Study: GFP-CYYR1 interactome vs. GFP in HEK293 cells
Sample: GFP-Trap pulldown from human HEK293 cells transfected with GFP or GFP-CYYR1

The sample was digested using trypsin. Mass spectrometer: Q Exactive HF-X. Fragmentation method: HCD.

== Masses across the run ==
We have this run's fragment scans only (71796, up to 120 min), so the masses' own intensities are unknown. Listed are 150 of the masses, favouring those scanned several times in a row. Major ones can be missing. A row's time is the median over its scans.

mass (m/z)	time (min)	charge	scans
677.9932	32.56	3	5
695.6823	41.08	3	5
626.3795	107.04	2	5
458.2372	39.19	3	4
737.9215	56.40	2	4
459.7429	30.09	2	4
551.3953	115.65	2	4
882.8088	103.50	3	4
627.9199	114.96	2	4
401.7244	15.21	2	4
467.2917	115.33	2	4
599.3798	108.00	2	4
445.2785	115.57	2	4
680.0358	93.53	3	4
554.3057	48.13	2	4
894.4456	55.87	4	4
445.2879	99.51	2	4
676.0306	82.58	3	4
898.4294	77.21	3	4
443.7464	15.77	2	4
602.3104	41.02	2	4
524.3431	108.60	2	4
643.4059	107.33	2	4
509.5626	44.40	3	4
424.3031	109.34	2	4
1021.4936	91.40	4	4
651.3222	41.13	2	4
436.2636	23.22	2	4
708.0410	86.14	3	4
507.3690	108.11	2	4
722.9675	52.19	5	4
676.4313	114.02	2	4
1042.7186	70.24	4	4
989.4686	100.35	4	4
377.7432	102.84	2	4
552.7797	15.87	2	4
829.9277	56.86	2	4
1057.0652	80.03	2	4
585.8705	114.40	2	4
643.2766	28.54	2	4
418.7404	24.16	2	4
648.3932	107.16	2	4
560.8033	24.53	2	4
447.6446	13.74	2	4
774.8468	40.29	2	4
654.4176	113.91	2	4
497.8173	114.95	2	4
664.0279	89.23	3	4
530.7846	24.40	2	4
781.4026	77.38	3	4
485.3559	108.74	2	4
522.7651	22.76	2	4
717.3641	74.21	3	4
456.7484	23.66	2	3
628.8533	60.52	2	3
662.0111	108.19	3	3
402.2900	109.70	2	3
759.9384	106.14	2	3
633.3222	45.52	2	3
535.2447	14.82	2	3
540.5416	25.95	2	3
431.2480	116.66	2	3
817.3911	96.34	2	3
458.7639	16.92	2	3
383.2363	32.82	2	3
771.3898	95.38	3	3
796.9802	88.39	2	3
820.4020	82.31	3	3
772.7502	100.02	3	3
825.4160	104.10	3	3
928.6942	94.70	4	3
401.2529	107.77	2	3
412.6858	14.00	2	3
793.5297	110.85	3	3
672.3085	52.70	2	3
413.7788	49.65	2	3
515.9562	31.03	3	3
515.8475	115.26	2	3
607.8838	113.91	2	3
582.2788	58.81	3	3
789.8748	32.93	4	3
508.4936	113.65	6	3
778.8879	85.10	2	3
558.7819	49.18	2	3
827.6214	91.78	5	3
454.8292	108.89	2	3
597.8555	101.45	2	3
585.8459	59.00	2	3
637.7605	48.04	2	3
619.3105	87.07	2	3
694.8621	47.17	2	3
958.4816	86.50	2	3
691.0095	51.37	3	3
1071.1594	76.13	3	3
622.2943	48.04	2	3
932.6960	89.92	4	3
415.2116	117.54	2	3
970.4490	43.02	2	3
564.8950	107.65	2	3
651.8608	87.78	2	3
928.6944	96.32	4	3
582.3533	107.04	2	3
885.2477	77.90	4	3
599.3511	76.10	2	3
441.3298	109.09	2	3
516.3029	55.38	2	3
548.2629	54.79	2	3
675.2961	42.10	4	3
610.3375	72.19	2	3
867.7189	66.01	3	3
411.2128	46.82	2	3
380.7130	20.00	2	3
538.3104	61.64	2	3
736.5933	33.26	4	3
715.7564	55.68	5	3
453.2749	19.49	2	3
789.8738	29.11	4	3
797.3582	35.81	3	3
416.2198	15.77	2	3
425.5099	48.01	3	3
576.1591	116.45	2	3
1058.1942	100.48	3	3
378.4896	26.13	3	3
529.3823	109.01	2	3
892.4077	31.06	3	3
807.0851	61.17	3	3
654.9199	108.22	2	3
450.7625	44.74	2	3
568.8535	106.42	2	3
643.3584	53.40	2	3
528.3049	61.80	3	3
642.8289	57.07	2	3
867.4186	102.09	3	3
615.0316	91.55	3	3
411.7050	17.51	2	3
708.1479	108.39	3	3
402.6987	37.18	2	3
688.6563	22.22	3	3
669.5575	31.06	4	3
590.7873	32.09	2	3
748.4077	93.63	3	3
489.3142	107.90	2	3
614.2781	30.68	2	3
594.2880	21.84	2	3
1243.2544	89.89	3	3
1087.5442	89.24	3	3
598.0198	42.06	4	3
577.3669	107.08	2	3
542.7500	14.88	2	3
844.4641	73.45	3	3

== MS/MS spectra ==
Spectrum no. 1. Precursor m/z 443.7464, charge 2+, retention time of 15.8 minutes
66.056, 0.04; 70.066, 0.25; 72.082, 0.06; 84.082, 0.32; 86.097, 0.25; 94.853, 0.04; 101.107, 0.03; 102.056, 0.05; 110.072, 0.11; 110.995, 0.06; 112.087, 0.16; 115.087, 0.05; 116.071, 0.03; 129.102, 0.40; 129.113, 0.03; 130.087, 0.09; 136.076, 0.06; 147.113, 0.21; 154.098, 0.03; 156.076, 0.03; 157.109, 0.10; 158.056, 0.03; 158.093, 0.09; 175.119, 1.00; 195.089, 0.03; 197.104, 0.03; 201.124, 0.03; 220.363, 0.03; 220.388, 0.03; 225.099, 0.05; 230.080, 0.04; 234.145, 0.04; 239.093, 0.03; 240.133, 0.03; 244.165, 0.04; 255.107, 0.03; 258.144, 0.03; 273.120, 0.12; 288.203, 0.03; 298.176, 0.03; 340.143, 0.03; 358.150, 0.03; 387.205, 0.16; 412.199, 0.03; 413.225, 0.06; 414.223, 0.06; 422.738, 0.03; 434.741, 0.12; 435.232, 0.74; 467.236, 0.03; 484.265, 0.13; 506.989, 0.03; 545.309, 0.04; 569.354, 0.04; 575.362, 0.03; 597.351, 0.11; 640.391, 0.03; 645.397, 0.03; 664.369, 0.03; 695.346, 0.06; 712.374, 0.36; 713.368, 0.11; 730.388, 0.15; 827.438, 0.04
Identified fragments: 175.119 (y1 +R), 545.309 (y5), 730.388 (y7 +GQ), 413.225 (b4), 484.265 (b5 +A), 597.351 (b6 +L), 712.374 (b7 +D), 157.109 (y1-H2O), 158.093 (y1-NH3), 273.120 (y2-NH3), 713.368 (y7-NH3), 197.104 (b2-NH3), 467.236 (b5-NH3), 695.346 (b7-NH3), 129.113 (a1), 569.354 (a6), 434.741 (parent-H2O^2), 435.232 (parent-NH3^2), 86.097 (imm. L/I), 112.087 (imm. R-NH3)
Sequence: RGQAALDR
ID confidence: firm, 99%
From: Large ribosomal subunit protein uL13 (RPL13A, P40429)

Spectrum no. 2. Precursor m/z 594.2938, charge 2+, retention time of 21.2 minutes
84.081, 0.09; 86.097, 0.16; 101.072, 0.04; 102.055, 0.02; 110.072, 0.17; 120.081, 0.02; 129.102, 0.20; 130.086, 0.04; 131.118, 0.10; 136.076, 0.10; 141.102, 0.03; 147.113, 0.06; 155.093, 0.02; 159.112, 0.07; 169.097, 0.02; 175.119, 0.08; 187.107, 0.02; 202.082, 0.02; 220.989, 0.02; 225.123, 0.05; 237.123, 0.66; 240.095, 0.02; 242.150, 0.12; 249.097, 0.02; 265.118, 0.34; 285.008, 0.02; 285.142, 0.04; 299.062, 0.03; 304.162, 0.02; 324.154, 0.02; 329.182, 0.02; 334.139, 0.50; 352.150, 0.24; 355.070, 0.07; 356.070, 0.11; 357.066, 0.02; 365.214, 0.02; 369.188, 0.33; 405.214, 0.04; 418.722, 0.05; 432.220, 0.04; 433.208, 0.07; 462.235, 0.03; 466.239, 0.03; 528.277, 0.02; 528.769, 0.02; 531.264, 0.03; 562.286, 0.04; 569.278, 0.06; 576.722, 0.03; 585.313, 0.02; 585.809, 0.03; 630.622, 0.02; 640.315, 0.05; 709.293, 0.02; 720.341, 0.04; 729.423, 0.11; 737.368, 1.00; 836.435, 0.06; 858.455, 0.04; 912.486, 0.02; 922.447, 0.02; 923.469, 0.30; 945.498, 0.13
Identified fragments: 175.119 (y1 +R), 304.162 (y2 +E), 432.220 (y3 +Q), 569.278 (y4 +H), 640.315 (y5 +A), 737.368 (y6 +P), 369.188 (y6^2), 836.435 (y7 +V), 418.722 (y7^2), 923.469 (y8 +S), 462.235 (y8^2), 265.118 (b2 +TY), 352.150 (b3 +S), 720.341 (y6-NH3), 334.139 (b3-H2O), 433.208 (b4-H2O), 237.123 (a2), 324.154 (a3), 141.102 (PA-CO internal), 159.112 (SV-CO internal), 169.097 (PA internal), 187.107 (SV internal), 101.072 (imm. Q), 102.055 (imm. E), 110.072 (imm. H), 136.076 (imm. Y)
Sequence: TYSVPAHQER
ID confidence: firm, 99%
From: Holocytochrome c-type synthase (HCCS, P53701)

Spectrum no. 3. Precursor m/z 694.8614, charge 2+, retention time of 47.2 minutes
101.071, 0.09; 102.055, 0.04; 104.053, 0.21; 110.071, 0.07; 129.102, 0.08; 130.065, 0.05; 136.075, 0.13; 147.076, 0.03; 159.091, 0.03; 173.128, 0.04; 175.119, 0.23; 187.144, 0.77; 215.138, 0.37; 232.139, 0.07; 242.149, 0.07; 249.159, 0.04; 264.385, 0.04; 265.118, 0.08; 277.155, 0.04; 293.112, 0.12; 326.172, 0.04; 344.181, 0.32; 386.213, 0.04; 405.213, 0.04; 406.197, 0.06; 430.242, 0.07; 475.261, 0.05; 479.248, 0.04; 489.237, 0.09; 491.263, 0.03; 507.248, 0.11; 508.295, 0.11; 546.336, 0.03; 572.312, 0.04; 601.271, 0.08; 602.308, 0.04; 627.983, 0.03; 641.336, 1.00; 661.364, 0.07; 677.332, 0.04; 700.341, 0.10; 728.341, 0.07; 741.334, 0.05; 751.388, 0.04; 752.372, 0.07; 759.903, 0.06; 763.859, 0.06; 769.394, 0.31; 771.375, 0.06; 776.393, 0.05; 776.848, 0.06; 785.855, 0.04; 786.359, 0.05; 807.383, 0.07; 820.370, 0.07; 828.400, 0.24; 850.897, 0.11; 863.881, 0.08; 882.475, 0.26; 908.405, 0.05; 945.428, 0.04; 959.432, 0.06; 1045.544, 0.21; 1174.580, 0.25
Identified fragments: 175.119 (y1 +R), 430.242 (y4 +PAS), 641.336 (y6 +PN), 769.394 (y7 +Q), 882.475 (y8 +L), 1045.544 (y9 +Y), 1174.580 (y10 +E), 215.138 (b2 +TI), 344.181 (b3 +E), 507.248 (b4 +Y), 751.388 (y7-H2O), 752.372 (y7-NH3), 326.172 (b3-H2O), 489.237 (b4-H2O), 187.144 (a2), 479.248 (a4), 242.149 (LQ internal), 249.159 (YL-CO internal), 265.118 (EY-CO internal), 277.155 (YL internal), 293.112 (EY internal), 405.213 (YLQ internal), 406.197 (IEY internal), 101.071 (imm. Q), 102.055 (imm. E), 136.075 (imm. Y)
Sequence: TIEYLQPNPASR
ID confidence: firm, 99%
From: Endophilin-A2 (SH3GL1, Q99961) (or a close relative)

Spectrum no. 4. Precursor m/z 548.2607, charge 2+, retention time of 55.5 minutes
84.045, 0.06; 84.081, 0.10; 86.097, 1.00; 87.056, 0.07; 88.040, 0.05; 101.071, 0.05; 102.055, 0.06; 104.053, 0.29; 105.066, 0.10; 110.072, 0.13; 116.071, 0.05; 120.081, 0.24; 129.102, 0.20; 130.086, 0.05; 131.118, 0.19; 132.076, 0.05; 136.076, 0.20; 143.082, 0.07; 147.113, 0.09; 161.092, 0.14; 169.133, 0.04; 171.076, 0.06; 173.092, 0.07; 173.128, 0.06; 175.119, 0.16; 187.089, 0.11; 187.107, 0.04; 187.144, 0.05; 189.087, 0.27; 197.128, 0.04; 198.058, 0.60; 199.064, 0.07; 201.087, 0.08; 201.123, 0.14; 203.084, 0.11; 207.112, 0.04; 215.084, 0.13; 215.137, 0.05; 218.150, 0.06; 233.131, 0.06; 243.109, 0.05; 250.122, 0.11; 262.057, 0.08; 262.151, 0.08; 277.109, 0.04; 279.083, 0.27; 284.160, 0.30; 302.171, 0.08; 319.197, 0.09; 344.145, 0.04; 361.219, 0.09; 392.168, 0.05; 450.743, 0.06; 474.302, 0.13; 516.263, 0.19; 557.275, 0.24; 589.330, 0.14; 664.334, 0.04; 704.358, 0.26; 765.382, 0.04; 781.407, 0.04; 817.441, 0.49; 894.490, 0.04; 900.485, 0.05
Identified fragments: 175.119 (y1 +R), 262.151 (y2 +S), 361.219 (y3 +V), 474.302 (y4 +I), 589.330 (y5 +D), 704.358 (y6 +D), 817.441 (y7 +L), 279.083 (b2 +MM[+15.9949]), 392.168 (b3 +L), 215.084 (b2-CH4SO), 516.263 (parent-CH4SO^2), 344.145 (LDD internal), 86.097 (imm. L/I), 88.040 (imm. D), 104.053 (imm. M)
Sequence: MM[+15.9949]LDDIVSR
ID confidence: fair, 75%
Could also be: M[+15.9949]MLDDIVSR, speculative, 25%
From: Far upstream element-binding protein 2 (KHSRP, Q92945)

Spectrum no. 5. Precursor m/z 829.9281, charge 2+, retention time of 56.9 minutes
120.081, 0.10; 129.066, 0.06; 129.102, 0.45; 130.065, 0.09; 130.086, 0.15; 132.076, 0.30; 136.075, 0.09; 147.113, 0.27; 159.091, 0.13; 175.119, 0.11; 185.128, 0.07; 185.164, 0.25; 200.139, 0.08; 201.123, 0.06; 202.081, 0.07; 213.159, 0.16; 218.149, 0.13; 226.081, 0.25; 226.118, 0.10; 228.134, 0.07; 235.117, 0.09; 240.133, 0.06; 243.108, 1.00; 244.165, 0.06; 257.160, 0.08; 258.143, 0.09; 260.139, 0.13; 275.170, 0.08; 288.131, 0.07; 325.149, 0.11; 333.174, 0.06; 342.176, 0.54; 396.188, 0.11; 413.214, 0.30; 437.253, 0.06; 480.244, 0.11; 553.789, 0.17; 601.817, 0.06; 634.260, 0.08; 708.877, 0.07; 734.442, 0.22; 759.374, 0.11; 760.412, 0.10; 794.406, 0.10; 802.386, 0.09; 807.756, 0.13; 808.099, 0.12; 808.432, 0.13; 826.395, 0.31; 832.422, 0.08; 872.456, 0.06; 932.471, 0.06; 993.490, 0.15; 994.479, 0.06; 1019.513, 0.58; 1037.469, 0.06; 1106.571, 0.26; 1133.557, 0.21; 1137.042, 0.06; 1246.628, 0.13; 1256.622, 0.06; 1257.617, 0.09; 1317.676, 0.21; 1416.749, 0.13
Identified fragments: 147.113 (y1 +K), 218.149 (y2 +A), 333.174 (y3 +D), 480.244 (y4 +F), 794.406 (y7 +NTV), 1019.513 (y9 +PQ), 1133.557 (y10 +N), 1317.676 (y12 +AL), 1416.749 (y13 +V), 708.877 (y13^2), 243.108 (b2 +NQ), 342.176 (b3 +V), 413.214 (b4 +A), 129.102 (y1-H2O), 130.086 (y1-NH3), 200.139 (y2-H2O), 201.123 (y2-NH3), 226.081 (b2-NH3), 325.149 (b3-NH3), 396.188 (b4-NH3), 185.128 (AL internal), 226.118 (PQ internal), 228.134 (QV internal), 120.081 (imm. F)
Sequence: NQVALNPQNTVFDAK
ID confidence: firm, 99%
From: Heat shock 70 kDa protein 1A (HSPA1A, P0DMV8)

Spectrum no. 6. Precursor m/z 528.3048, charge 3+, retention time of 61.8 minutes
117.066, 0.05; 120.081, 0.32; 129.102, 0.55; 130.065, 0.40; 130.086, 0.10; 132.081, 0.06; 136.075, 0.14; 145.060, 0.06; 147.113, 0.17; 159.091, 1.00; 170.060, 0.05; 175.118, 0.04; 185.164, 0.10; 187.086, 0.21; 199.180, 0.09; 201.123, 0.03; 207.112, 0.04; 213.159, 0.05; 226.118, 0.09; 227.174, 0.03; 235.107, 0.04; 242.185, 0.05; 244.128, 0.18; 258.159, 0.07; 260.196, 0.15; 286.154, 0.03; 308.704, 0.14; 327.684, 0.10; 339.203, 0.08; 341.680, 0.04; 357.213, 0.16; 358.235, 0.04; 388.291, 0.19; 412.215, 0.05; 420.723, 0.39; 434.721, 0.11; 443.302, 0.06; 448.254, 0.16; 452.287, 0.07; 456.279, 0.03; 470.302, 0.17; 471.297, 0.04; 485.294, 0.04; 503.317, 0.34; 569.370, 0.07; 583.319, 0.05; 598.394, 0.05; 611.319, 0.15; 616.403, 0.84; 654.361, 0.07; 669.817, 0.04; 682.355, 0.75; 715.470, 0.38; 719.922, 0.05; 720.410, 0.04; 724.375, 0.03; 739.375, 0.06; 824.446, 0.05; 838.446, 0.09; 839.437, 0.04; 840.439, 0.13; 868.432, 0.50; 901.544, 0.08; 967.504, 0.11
Identified fragments: 147.113 (y1 +K), 260.196 (y2 +L), 388.291 (y3 +K), 503.317 (y4 +D), 616.403 (y5 +L), 308.704 (y5^2), 715.470 (y6 +V), 358.235 (y6^2), 901.544 (y7 +W), 719.922 (y11^2), 145.060 (b2 +GS), 448.254 (b4 +FK[+28.0313]), 611.319 (b5 +Y), 682.355 (b6 +A), 341.680 (b6^2), 868.432 (b7 +W), 434.721 (b7^2), 967.504 (b8 +V), 129.102 (y1-H2O), 130.086 (y1-NH3), 242.185 (y2-H2O), 598.394 (y5-H2O), 117.066 (a2), 583.319 (a5), 654.361 (a6), 840.439 (a7), 185.164 (VL-CO internal), 207.112 (SF-CO internal), 213.159 (VL internal), 235.107 (SF internal), 244.128 (DK internal), 258.159 (WV-CO internal), 286.154 (WV internal), 357.213 (LDK internal), 456.279 (VLDK internal), 120.081 (imm. F), 136.075 (imm. Y), 159.091 (imm. W)
Sequence: GSFK[+28.0313]YAWVLDKLK
ID confidence: good, 90%
From: Elongation factor 1-alpha 1 (EEF1A1, P68104) (or a close relative)

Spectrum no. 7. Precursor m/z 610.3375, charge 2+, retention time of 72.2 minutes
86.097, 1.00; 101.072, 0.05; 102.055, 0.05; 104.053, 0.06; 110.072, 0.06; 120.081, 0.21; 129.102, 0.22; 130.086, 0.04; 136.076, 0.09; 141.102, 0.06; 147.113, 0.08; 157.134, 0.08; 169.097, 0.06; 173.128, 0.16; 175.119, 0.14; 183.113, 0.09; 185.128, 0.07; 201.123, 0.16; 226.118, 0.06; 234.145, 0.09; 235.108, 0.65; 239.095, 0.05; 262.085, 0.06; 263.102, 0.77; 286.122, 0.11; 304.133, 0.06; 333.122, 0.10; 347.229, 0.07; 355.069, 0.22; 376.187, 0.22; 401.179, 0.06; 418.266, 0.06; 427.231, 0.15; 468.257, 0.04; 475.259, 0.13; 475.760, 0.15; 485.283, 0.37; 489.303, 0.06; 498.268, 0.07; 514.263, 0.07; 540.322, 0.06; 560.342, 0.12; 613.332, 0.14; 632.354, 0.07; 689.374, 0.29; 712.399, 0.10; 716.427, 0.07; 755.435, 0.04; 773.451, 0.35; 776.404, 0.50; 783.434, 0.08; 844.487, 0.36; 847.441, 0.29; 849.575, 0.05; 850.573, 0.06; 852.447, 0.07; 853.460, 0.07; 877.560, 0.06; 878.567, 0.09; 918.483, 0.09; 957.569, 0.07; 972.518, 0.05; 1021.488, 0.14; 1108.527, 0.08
Identified fragments: 147.113 (y1 +K), 234.145 (y2 +S), 347.229 (y3 +I), 418.266 (y4 +A), 489.303 (y5 +A), 560.342 (y6 +A), 716.427 (y8 +GV), 773.451 (y9 +G), 844.487 (y10 +A), 957.569 (y11 +L), 263.102 (b2 +DF), 376.187 (b3 +L), 129.102 (y1-H2O), 130.086 (y1-NH3), 755.435 (y9-H2O), 235.108 (a2), 157.134 (LA-CO internal), 173.128 (IS-CO internal), 183.113 (IS-H2O internal), 185.128 (LA internal), 201.123 (IS internal), 86.097 (imm. L/I), 120.081 (imm. F)
Sequence: DFLAGGVAAAISK
ID confidence: firm, 99%
From: ADP/ATP translocase 2 (SLC25A5, P05141)
Looks chimeric with: REDLVVAPAGITLKEANEILQR (4+, m/z 609.60): 175.119 (y1), 401.179 (b3), 514.263 (b4), 613.332 (b5), 712.399 (b6), 783.434 (b7)

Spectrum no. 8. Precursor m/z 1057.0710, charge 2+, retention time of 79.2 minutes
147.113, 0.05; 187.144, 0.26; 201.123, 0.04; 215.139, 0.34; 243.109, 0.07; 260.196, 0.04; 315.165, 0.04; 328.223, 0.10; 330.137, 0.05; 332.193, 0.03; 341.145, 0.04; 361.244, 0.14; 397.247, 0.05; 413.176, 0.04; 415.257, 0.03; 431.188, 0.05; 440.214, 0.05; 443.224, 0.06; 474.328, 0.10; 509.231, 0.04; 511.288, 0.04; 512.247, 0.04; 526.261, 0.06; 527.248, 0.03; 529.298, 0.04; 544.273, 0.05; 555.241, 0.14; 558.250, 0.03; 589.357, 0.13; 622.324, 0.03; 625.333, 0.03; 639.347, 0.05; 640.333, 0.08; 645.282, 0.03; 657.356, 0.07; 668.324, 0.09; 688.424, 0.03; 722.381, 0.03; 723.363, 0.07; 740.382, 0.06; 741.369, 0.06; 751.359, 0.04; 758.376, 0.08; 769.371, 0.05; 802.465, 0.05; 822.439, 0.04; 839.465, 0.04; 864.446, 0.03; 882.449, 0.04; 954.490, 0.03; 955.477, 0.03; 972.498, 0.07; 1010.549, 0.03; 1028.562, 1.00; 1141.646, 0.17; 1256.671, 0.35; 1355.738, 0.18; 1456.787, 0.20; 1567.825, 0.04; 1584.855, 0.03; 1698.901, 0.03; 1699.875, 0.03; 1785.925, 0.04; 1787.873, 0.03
Identified fragments: 147.113 (y1 +K), 260.196 (y2 +L), 361.244 (y3 +T), 474.328 (y4 +I), 589.357 (y5 +D), 688.424 (y6 +V), 802.465 (y7 +N), 1028.562 (y9 +PE), 1141.646 (y10 +I), 1256.671 (y11 +D), 1355.738 (y12 +V), 1456.787 (y13 +T), 1584.855 (y14 +Q), 1698.901 (y15 +N), 1785.925 (y16 +S), 215.139 (b2 +TI), 328.223 (b3 +L), 415.257 (b4 +S), 529.298 (b5 +N), 657.356 (b6 +Q), 972.498 (b9 +TVD), 1010.549 (y9-H2O), 1567.825 (y14-NH3), 397.247 (b4-H2O), 511.288 (b5-H2O), 639.347 (b6-H2O), 640.333 (b6-NH3), 839.465 (b8-H2O), 954.490 (b9-H2O), 955.477 (b9-NH3), 187.144 (a2), 201.123 (LS internal), 243.109 (NQ internal), 315.165 (LSN internal), 341.145 (PEN internal), 431.188 (SNQT internal), 440.214 (PENV internal), 443.224 (LSNQ internal), 555.241 (PENVD internal), 668.324 (PENVDI internal)
Sequence: TILSNQTVDIPENVDITLK
ID confidence: firm, 99%
From: Large ribosomal subunit protein uL6 (RPL9, P32969)

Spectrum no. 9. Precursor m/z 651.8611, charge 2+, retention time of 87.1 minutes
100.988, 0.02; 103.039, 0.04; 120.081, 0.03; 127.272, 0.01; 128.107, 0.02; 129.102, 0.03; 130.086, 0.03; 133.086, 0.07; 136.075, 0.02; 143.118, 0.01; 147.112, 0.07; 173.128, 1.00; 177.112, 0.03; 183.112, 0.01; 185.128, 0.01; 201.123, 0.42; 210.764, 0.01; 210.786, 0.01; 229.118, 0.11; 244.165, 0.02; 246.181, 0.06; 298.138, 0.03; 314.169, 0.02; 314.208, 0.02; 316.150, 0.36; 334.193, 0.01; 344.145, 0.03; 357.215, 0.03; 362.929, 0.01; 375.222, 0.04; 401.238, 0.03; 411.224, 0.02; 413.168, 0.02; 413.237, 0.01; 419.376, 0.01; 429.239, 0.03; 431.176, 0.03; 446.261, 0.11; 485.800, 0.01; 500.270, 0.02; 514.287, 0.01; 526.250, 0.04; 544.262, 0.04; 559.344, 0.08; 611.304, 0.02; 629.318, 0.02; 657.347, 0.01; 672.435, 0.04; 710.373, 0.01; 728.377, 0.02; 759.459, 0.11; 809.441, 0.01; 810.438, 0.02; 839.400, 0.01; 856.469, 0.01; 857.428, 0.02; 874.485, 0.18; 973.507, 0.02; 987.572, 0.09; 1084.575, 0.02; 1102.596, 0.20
Identified fragments: 147.112 (y1 +K), 246.181 (y2 +V), 375.222 (y3 +E), 446.261 (y4 +A), 559.344 (y5 +I), 672.435 (y6 +I), 759.459 (y7 +S), 874.485 (y8 +D), 987.572 (y9 +L), 1102.596 (y10 +D), 201.123 (b2 +SL), 316.150 (b3 +D), 429.239 (b4 +L), 544.262 (b5 +D), 129.102 (y1-H2O), 130.086 (y1-NH3), 357.215 (y3-H2O), 856.469 (y8-H2O), 183.112 (b2-H2O), 298.138 (b3-H2O), 411.224 (b4-H2O), 526.250 (b5-H2O), 173.128 (a2), 401.238 (a4), 185.128 (IA internal), 229.118 (LD internal), 314.169 (IAE internal), 314.208 (SII internal), 344.145 (DLD internal), 413.237 (IAEV internal), 431.176 (DLDS internal)
Sequence: SLDLDSIIAEVK
ID confidence: firm, 99%
From: Keratin, type II cytoskeletal 1 (KRT1, P04264) (or a close relative), a common contaminant

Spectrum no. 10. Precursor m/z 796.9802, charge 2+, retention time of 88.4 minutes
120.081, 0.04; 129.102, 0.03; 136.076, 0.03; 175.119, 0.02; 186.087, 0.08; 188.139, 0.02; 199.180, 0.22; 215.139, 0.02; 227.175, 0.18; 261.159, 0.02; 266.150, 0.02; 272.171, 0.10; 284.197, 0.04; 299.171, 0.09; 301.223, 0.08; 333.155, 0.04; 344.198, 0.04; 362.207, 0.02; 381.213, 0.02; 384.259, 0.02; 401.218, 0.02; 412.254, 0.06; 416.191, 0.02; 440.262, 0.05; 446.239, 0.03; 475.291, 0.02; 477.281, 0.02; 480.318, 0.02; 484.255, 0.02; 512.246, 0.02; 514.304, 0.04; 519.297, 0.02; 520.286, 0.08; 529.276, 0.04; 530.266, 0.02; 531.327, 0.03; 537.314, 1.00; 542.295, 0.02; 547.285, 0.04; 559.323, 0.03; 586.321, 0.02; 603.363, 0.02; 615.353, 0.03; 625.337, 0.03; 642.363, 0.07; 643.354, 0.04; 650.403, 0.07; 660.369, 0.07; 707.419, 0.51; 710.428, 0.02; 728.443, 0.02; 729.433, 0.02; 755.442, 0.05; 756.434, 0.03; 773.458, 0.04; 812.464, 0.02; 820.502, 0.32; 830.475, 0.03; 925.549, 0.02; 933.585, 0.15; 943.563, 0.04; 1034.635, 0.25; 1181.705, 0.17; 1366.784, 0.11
Identified fragments: 175.119 (y1 +R), 272.171 (y2 +P), 440.262 (y4 +PA), 537.314 (y5 +P), 650.403 (y6 +I), 707.419 (y7 +G), 820.502 (y8 +I), 933.585 (y9 +L), 1034.635 (y10 +T), 1181.705 (y11 +F), 1366.784 (y13 +GQ), 227.175 (b2 +LL), 284.197 (b3 +G), 412.254 (b4 +Q), 559.323 (b5 +F), 660.369 (b6 +T), 773.458 (b7 +L), 943.563 (b9 +IG), 520.286 (y5-NH3), 542.295 (b5-NH3), 642.363 (b6-H2O), 755.442 (b7-H2O), 756.434 (b7-NH3), 925.549 (b9-H2O), 199.180 (a2), 384.259 (a4), 531.327 (a5), 186.087 (GQ internal), 215.139 (TL internal), 266.150 (PPA internal), 299.171 (LGQ internal), 333.155 (GQF internal), 344.198 (FTL-H2O internal), 362.207 (FTL internal), 446.239 (LGQF internal), 475.291 (FTLI internal), 120.081 (imm. F)
Sequence: LLGQFTLIGIPPAPR
ID confidence: firm, 99%
From: Stress-70 protein, mitochondrial (HSPA9, P38646)

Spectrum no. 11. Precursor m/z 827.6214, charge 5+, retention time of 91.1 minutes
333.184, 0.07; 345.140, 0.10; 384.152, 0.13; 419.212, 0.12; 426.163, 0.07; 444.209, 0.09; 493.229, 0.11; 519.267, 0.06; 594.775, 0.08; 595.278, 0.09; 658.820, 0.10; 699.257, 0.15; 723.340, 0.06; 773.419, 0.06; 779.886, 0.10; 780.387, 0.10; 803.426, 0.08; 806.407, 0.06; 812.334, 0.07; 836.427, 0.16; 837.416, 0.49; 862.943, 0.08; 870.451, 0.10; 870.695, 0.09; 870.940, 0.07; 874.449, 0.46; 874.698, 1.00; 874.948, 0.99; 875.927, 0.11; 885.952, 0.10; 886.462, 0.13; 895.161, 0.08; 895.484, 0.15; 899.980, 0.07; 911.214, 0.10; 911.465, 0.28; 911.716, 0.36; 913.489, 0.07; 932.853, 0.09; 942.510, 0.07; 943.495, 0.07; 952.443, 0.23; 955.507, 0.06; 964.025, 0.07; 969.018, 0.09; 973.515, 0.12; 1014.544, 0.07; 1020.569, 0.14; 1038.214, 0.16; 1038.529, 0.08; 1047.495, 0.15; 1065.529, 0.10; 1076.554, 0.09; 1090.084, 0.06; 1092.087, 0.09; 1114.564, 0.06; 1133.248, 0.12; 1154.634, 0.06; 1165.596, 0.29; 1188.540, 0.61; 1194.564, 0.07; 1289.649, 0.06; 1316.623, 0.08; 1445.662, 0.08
Identified fragments: 333.184 (y3 +SAR), 519.267 (y4 +W), 1188.540 (y9), 594.775 (y9^2), 1316.623 (y10 +K), 658.820 (y10^2), 1445.662 (y11 +E), 723.340 (y11^2), 779.886 (y12^2 +I), 836.427 (y13^2 +I), 885.952 (y14^2 +V), 942.510 (y15^2 +L), 1092.087 (y18^2 +GEI), 895.161 (y22^3), 932.853 (y23^3 +L), 1133.248 (y29^3), 1165.596 (y30^3 +P), 493.229 (b4), 384.152 (PGND internal), 426.163 (YDF internal), 595.278 (y9^2 13C), 780.387 (y12^2 13C), 886.462 (y14^2 13C)
Sequence: TLYDFPGNDAEDLPFKKGEILVIIEKPEEQWWSAR
ID confidence: good, 90%
From: Crk-like protein (CRKL, P46109)

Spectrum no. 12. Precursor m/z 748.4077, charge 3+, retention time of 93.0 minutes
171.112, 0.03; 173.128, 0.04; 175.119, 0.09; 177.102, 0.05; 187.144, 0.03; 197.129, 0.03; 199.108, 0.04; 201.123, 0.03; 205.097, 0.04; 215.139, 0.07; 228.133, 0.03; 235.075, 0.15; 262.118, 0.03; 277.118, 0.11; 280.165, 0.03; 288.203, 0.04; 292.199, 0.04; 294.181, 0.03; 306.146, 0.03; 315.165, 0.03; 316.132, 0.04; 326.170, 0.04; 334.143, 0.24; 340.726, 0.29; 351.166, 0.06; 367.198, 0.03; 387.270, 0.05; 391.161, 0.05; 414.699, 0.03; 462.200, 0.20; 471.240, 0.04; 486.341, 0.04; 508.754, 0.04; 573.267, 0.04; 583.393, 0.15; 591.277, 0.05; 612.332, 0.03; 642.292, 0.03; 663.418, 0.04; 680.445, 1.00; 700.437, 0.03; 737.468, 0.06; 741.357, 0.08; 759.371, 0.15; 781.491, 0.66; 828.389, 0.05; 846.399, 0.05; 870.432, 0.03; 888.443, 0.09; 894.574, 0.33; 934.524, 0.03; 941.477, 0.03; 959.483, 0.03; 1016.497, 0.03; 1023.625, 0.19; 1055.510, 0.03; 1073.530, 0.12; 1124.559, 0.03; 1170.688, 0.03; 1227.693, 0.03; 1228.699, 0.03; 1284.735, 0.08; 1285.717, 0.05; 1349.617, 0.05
Identified fragments: 175.119 (y1 +R), 288.203 (y2 +L), 387.270 (y3 +V), 486.341 (y4 +V), 583.393 (y5 +P), 292.199 (y5^2), 680.445 (y6 +P), 340.726 (y6^2), 781.491 (y7 +T), 894.574 (y8 +I), 1023.625 (y9 +E), 1170.688 (y10 +F), 1227.693 (y11 +G), 1284.735 (y12 +G), 235.075 (b2 +M[+15.9949]S), 334.143 (b3 +V), 462.200 (b4 +Q), 759.371 (b7 +PTV), 846.399 (b8 +S), 959.483 (b9 +L), 1016.497 (b10 +G), 1073.530 (b11 +G), 663.418 (y6-NH3), 316.132 (b3-H2O), 642.292 (b6-H2O), 741.357 (b7-H2O), 828.389 (b8-H2O), 941.477 (b9-H2O), 1055.510 (b11-H2O), 306.146 (a3), 171.112 (LG internal), 173.128 (TV-CO internal), 177.102 (GF-CO internal), 187.144 (IT-CO internal), 197.129 (PV internal), 199.108 (PT internal), 201.123 (TV internal), 205.097 (GF internal), 215.139 (IT internal), 228.133 (VQ internal), 262.118 (GGF internal), 277.118 (FE internal), 294.181 (PPV internal), 315.165 (SVQ internal), 391.161 (GGFE internal), 1228.699 (y11 13C)
Sequence: M[+15.9949]SVQPTVSLGGFEITPPVVLR
ID confidence: firm, 99%
From: Nucleophosmin (NPM1, P06748)

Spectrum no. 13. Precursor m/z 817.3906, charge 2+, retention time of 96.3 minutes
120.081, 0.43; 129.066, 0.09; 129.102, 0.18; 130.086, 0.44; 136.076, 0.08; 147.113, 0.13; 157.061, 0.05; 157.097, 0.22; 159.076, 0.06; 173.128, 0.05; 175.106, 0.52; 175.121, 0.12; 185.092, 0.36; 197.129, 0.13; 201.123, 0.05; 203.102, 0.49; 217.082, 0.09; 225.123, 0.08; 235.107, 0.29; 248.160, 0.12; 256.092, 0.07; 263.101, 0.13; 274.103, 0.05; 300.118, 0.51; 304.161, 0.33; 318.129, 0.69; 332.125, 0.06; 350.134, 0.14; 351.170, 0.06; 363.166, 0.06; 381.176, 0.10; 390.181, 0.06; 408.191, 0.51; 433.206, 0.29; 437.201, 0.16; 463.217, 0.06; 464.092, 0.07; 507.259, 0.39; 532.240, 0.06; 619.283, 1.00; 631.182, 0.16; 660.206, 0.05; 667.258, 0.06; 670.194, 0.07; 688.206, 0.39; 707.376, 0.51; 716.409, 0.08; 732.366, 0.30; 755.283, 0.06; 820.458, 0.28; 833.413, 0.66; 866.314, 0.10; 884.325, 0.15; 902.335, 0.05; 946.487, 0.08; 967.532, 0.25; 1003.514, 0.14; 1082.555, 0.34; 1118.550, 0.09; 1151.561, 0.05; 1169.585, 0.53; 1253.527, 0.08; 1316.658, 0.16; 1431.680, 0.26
Identified fragments: 147.113 (y1 +K), 248.160 (y2 +T), 351.170 (y3 +C), 408.191 (y4 +G), 507.259 (y5 +V), 707.376 (y7 +SI), 820.458 (y8 +L), 967.532 (y9 +F), 1082.555 (y10 +D), 1169.585 (y11 +S), 1316.658 (y12 +F), 1431.680 (y13 +D), 203.102 (b2 +TT), 318.129 (b3 +D), 667.258 (b6 +FSD), 129.102 (y1-H2O), 130.086 (y1-NH3), 390.181 (y4-H2O), 185.092 (b2-H2O), 300.118 (b3-H2O), 175.106 (a2), 157.097 (VG internal), 173.128 (LS-CO internal), 201.123 (LS internal), 217.082 (TD internal), 235.107 (FS internal), 263.101 (DF internal), 332.125 (DFS-H2O internal), 350.134 (DFS internal), 463.217 (SDFL internal), 120.081 (imm. F)
Sequence: TTDFSDFLSIVGCTK
ID confidence: firm, 99%
From: Cysteine and histidine-rich domain-containing protein 1 (CHORDC1, Q9UHD1)

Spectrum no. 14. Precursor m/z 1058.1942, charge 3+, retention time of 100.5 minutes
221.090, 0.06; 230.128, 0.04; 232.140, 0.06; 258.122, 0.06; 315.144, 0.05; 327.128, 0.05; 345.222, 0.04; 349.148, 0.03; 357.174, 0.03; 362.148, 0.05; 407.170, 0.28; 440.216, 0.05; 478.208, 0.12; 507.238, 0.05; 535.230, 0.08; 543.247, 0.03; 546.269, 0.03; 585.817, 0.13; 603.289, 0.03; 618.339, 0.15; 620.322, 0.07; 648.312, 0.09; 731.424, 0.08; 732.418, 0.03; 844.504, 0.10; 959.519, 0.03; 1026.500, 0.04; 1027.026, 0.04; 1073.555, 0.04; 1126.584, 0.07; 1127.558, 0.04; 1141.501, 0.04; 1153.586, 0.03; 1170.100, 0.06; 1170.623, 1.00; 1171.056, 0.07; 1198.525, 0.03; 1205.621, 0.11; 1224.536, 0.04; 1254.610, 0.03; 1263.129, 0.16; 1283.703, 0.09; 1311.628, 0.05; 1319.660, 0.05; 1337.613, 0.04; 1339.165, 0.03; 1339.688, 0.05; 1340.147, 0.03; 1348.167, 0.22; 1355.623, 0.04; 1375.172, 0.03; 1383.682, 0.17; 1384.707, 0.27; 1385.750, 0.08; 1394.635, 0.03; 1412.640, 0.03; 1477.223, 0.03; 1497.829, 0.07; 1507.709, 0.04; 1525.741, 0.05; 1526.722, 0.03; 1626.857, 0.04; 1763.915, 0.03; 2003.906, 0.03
Identified fragments: 232.140 (y2 +GR), 345.222 (y3 +I), 618.339 (y6 +GCI), 731.424 (y7 +I), 844.504 (y8 +L), 959.519 (y9 +D), 1073.555 (y10 +N), 1170.623 (y11 +P), 585.817 (y11^2), 1283.703 (y12 +I), 1497.829 (y14 +LT), 1626.857 (y15 +E), 1763.915 (y16 +H), 1027.026 (y19^2 +TTS), 1126.584 (y21^2 +AQ), 1170.100 (y22^2 +S), 1205.621 (y23^2 +A), 1263.129 (y24^2 +D), 1319.660 (y25^2 +L), 1348.167 (y26^2 +G), 1383.682 (y27^2 +A), 221.090 (b2 +GY), 407.170 (b3 +W), 478.208 (b4 +A), 535.230 (b5 +G), 648.312 (b6 +L), 1153.586 (y11-NH3), 1254.610 (y24-NH3^2), 1339.165 (y26-H2O^2), 1339.688 (y26-NH3^2), 1375.172 (y27-NH3^2), 230.128 (WA-CO internal), 258.122 (WA internal), 315.144 (WAG internal), 327.128 (PND internal), 357.174 (AGLD internal)
Sequence: GYWAGLDASAQTTSHELTIPNDLIGCIIGR
ID confidence: firm, 99%
From: a variant or close relative of Poly(rC)-binding protein 2 (PCBP2, Q15366)

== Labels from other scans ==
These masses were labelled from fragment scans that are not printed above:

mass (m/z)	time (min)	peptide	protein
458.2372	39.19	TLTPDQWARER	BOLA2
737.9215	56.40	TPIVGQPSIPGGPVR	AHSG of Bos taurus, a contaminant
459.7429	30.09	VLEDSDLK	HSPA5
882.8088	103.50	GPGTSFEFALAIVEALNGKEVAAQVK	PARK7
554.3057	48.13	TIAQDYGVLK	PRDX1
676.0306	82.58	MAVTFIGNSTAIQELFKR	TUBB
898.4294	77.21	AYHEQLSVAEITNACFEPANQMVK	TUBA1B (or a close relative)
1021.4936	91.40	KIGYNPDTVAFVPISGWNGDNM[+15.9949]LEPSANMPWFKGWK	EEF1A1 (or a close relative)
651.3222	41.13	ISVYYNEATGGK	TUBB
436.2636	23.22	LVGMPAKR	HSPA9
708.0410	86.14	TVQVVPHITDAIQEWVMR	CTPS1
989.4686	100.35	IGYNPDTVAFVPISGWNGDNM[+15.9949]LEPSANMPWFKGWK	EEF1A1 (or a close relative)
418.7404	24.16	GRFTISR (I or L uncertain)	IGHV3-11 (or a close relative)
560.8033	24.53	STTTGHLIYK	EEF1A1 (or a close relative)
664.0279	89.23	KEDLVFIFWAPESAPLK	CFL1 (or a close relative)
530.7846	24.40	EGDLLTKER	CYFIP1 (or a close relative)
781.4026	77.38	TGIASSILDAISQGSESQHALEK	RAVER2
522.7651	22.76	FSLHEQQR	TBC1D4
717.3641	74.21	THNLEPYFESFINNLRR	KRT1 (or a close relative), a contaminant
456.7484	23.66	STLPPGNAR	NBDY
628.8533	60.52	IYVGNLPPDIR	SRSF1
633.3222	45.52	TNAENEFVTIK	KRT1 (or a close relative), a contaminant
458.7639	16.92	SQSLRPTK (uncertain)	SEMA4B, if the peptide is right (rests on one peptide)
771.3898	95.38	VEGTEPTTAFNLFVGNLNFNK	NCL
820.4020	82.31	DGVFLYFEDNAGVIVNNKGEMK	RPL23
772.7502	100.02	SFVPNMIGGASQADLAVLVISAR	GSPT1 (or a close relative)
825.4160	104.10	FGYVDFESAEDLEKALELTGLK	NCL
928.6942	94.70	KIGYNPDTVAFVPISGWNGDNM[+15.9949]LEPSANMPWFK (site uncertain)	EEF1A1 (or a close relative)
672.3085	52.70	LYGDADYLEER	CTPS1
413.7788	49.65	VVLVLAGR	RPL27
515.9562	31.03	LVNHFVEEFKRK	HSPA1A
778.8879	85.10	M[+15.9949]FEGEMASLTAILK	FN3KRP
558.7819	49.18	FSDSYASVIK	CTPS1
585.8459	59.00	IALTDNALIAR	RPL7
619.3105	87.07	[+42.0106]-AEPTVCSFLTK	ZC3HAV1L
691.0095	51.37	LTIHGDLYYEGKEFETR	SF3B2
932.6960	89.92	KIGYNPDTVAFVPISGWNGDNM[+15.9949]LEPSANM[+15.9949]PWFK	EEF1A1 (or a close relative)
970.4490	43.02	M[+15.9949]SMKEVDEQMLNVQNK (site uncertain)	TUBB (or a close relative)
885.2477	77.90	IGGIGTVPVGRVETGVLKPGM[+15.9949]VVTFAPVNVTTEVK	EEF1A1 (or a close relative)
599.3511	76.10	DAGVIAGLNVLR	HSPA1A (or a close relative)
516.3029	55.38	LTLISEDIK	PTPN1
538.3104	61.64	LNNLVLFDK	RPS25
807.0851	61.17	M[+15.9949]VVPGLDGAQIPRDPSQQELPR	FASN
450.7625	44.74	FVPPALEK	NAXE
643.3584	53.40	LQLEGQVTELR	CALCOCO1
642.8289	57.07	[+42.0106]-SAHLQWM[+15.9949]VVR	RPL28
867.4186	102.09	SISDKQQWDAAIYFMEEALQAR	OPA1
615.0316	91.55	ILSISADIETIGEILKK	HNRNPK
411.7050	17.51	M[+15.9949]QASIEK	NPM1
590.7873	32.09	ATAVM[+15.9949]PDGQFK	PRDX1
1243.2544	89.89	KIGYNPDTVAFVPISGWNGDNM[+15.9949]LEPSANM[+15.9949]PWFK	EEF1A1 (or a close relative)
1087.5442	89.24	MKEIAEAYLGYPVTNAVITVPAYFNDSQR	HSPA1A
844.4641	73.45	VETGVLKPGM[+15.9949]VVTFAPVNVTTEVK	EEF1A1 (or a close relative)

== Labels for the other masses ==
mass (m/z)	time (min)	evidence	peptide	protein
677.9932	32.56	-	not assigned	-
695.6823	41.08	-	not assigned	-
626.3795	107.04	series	probably an ethoxylated polymer, in a series 44.026 Da apart in neutral mass	-
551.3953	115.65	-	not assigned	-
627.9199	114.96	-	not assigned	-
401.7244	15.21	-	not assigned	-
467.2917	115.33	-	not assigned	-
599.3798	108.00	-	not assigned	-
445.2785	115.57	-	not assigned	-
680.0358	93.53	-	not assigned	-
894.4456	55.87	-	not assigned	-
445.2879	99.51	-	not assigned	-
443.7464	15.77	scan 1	RGQAALDR	RPL13A
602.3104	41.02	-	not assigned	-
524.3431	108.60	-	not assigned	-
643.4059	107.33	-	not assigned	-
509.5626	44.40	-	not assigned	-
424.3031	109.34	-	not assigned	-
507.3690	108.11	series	probably an ethoxylated polymer, in a series 44.026 Da apart in neutral mass	-
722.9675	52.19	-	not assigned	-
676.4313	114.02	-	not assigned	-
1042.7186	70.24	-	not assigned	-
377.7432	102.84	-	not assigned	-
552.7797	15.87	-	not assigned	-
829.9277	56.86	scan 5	NQVALNPQNTVFDAK	HSPA1A
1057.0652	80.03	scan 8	TILSNQTVDIPENVDITLK	RPL9
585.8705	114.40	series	probably an ethoxylated polymer, in a series 44.026 Da apart in neutral mass	-
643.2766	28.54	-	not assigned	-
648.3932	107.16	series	probably an ethoxylated polymer, in a series 44.026 Da apart in neutral mass	-
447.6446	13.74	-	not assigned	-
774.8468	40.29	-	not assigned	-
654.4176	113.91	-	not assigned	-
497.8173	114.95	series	probably an ethoxylated polymer, in a series 44.026 Da apart in neutral mass	-
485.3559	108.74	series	probably an ethoxylated polymer, in a series 44.026 Da apart in neutral mass	-
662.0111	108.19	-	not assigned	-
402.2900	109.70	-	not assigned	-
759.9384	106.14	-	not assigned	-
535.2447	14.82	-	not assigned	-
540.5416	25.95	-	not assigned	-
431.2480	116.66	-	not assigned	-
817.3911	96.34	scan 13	TTDFSDFLSIVGCTK	CHORDC1
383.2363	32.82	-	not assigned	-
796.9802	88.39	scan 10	LLGQFTLIGIPPAPR	HSPA9
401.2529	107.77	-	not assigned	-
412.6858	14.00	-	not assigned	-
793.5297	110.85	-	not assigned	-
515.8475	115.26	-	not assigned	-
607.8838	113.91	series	probably an ethoxylated polymer, in a series 44.026 Da apart in neutral mass	-
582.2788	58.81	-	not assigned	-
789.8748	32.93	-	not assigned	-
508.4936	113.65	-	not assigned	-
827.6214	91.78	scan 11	TLYDFPGNDAEDLPFKKGEILVIIEKPEEQWWSAR	CRKL
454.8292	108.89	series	probably an ethoxylated polymer, in a series 44.026 Da apart in neutral mass	-
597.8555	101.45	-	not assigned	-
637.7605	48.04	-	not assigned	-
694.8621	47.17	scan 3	TIEYLQPNPASR	SH3GL1 (or a close relative)
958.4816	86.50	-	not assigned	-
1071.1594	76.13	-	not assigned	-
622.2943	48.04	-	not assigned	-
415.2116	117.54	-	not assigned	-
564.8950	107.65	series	probably an ethoxylated polymer, in a series 44.026 Da apart in neutral mass	-
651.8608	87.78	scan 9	SLDLDSIIAEVK	KRT1 (or a close relative), a contaminant
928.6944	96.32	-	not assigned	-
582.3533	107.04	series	probably an ethoxylated polymer, in a series 44.026 Da apart in neutral mass	-
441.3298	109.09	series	probably an ethoxylated polymer, in a series 44.026 Da apart in neutral mass	-
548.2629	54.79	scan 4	MM[+15.9949]LDDIVSR (site uncertain)	KHSRP
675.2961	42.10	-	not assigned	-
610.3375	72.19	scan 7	DFLAGGVAAAISK	SLC25A5
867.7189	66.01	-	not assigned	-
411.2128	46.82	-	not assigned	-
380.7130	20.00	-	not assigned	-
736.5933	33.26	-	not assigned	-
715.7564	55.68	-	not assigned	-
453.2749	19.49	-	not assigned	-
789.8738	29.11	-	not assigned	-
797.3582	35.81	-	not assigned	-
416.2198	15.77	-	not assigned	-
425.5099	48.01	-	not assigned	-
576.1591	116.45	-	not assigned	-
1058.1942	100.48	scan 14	GYWAGLDASAQTTSHELTIPNDLIGCIIGR	a variant or close relative of PCBP2
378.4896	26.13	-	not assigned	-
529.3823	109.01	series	probably an ethoxylated polymer, in a series 44.026 Da apart in neutral mass	-
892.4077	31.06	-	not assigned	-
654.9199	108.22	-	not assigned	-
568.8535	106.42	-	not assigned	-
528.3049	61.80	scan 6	GSFK[+28.0313]YAWVLDKLK	EEF1A1 (or a close relative)
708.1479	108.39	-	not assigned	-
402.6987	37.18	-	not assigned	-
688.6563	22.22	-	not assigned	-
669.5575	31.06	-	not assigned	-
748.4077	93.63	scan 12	M[+15.9949]SVQPTVSLGGFEITPPVVLR	NPM1
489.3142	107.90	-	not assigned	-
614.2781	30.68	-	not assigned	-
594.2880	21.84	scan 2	TYSVPAHQER	HCCS
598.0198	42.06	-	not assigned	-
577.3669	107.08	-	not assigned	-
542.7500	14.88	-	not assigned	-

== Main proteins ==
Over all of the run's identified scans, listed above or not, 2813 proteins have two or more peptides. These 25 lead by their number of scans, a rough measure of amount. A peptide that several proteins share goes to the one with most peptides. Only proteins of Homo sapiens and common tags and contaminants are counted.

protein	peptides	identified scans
Tubulin beta chain (TUBB, P07437)	93	454
Elongation factor 1-alpha 1 (EEF1A1, P68104) (or a close relative)	80	416
Fatty acid synthase (FASN, P49327)	175	325
Peroxiredoxin-1 (PRDX1, Q06830)	47	313
Desmoplakin (DSP, P15924)	213	301
Golgin subfamily A member 4 (GOLGA4, Q13439)	181	270
Heat shock 70 kDa protein 1A (HSPA1A, P0DMV8)	89	245
Tubulin alpha-1B chain (TUBA1B, P68363) (or a close relative)	71	199
Dynamin-like GTPase OPA1, mitochondrial (OPA1, O60313)	99	197
DNA-dependent protein kinase catalytic subunit (PRKDC, P78527)	128	168
CTP synthase 1 (CTPS1, P17812)	70	167
Trypsin (P00761, Sus scrofa), a common contaminant	13	161
Actin, cytoplasmic 2 (ACTG1, P63261)	50	142
Elongation factor 2 (EEF2, P13639)	74	136
Trifunctional purine biosynthetic protein adenosine-3 (GART, P22102)	68	129
GMP synthase [glutamine-hydrolyzing] (GMPS, P49915)	60	116
Keratin, type I cytoskeletal 10 (KRT10, P13645), a common contaminant	52	116
Keratin, type II cytoskeletal 1 (KRT1, P04264), a common contaminant	54	115
Acetyl-CoA carboxylase 1 (ACACA, Q13085)	84	114
Nucleolin (NCL, P19338)	62	112
C-1-tetrahydrofolate synthase, cytoplasmic (MTHFD1, P11586)	76	107
Multifunctional protein CAD (CAD, P27708)	79	101
Protein RCC2 (RCC2, Q9P258)	48	99
Far upstream element-binding protein 2 (KHSRP, Q92945)	44	99
Myosin-9 (MYH9, P35579)	76	96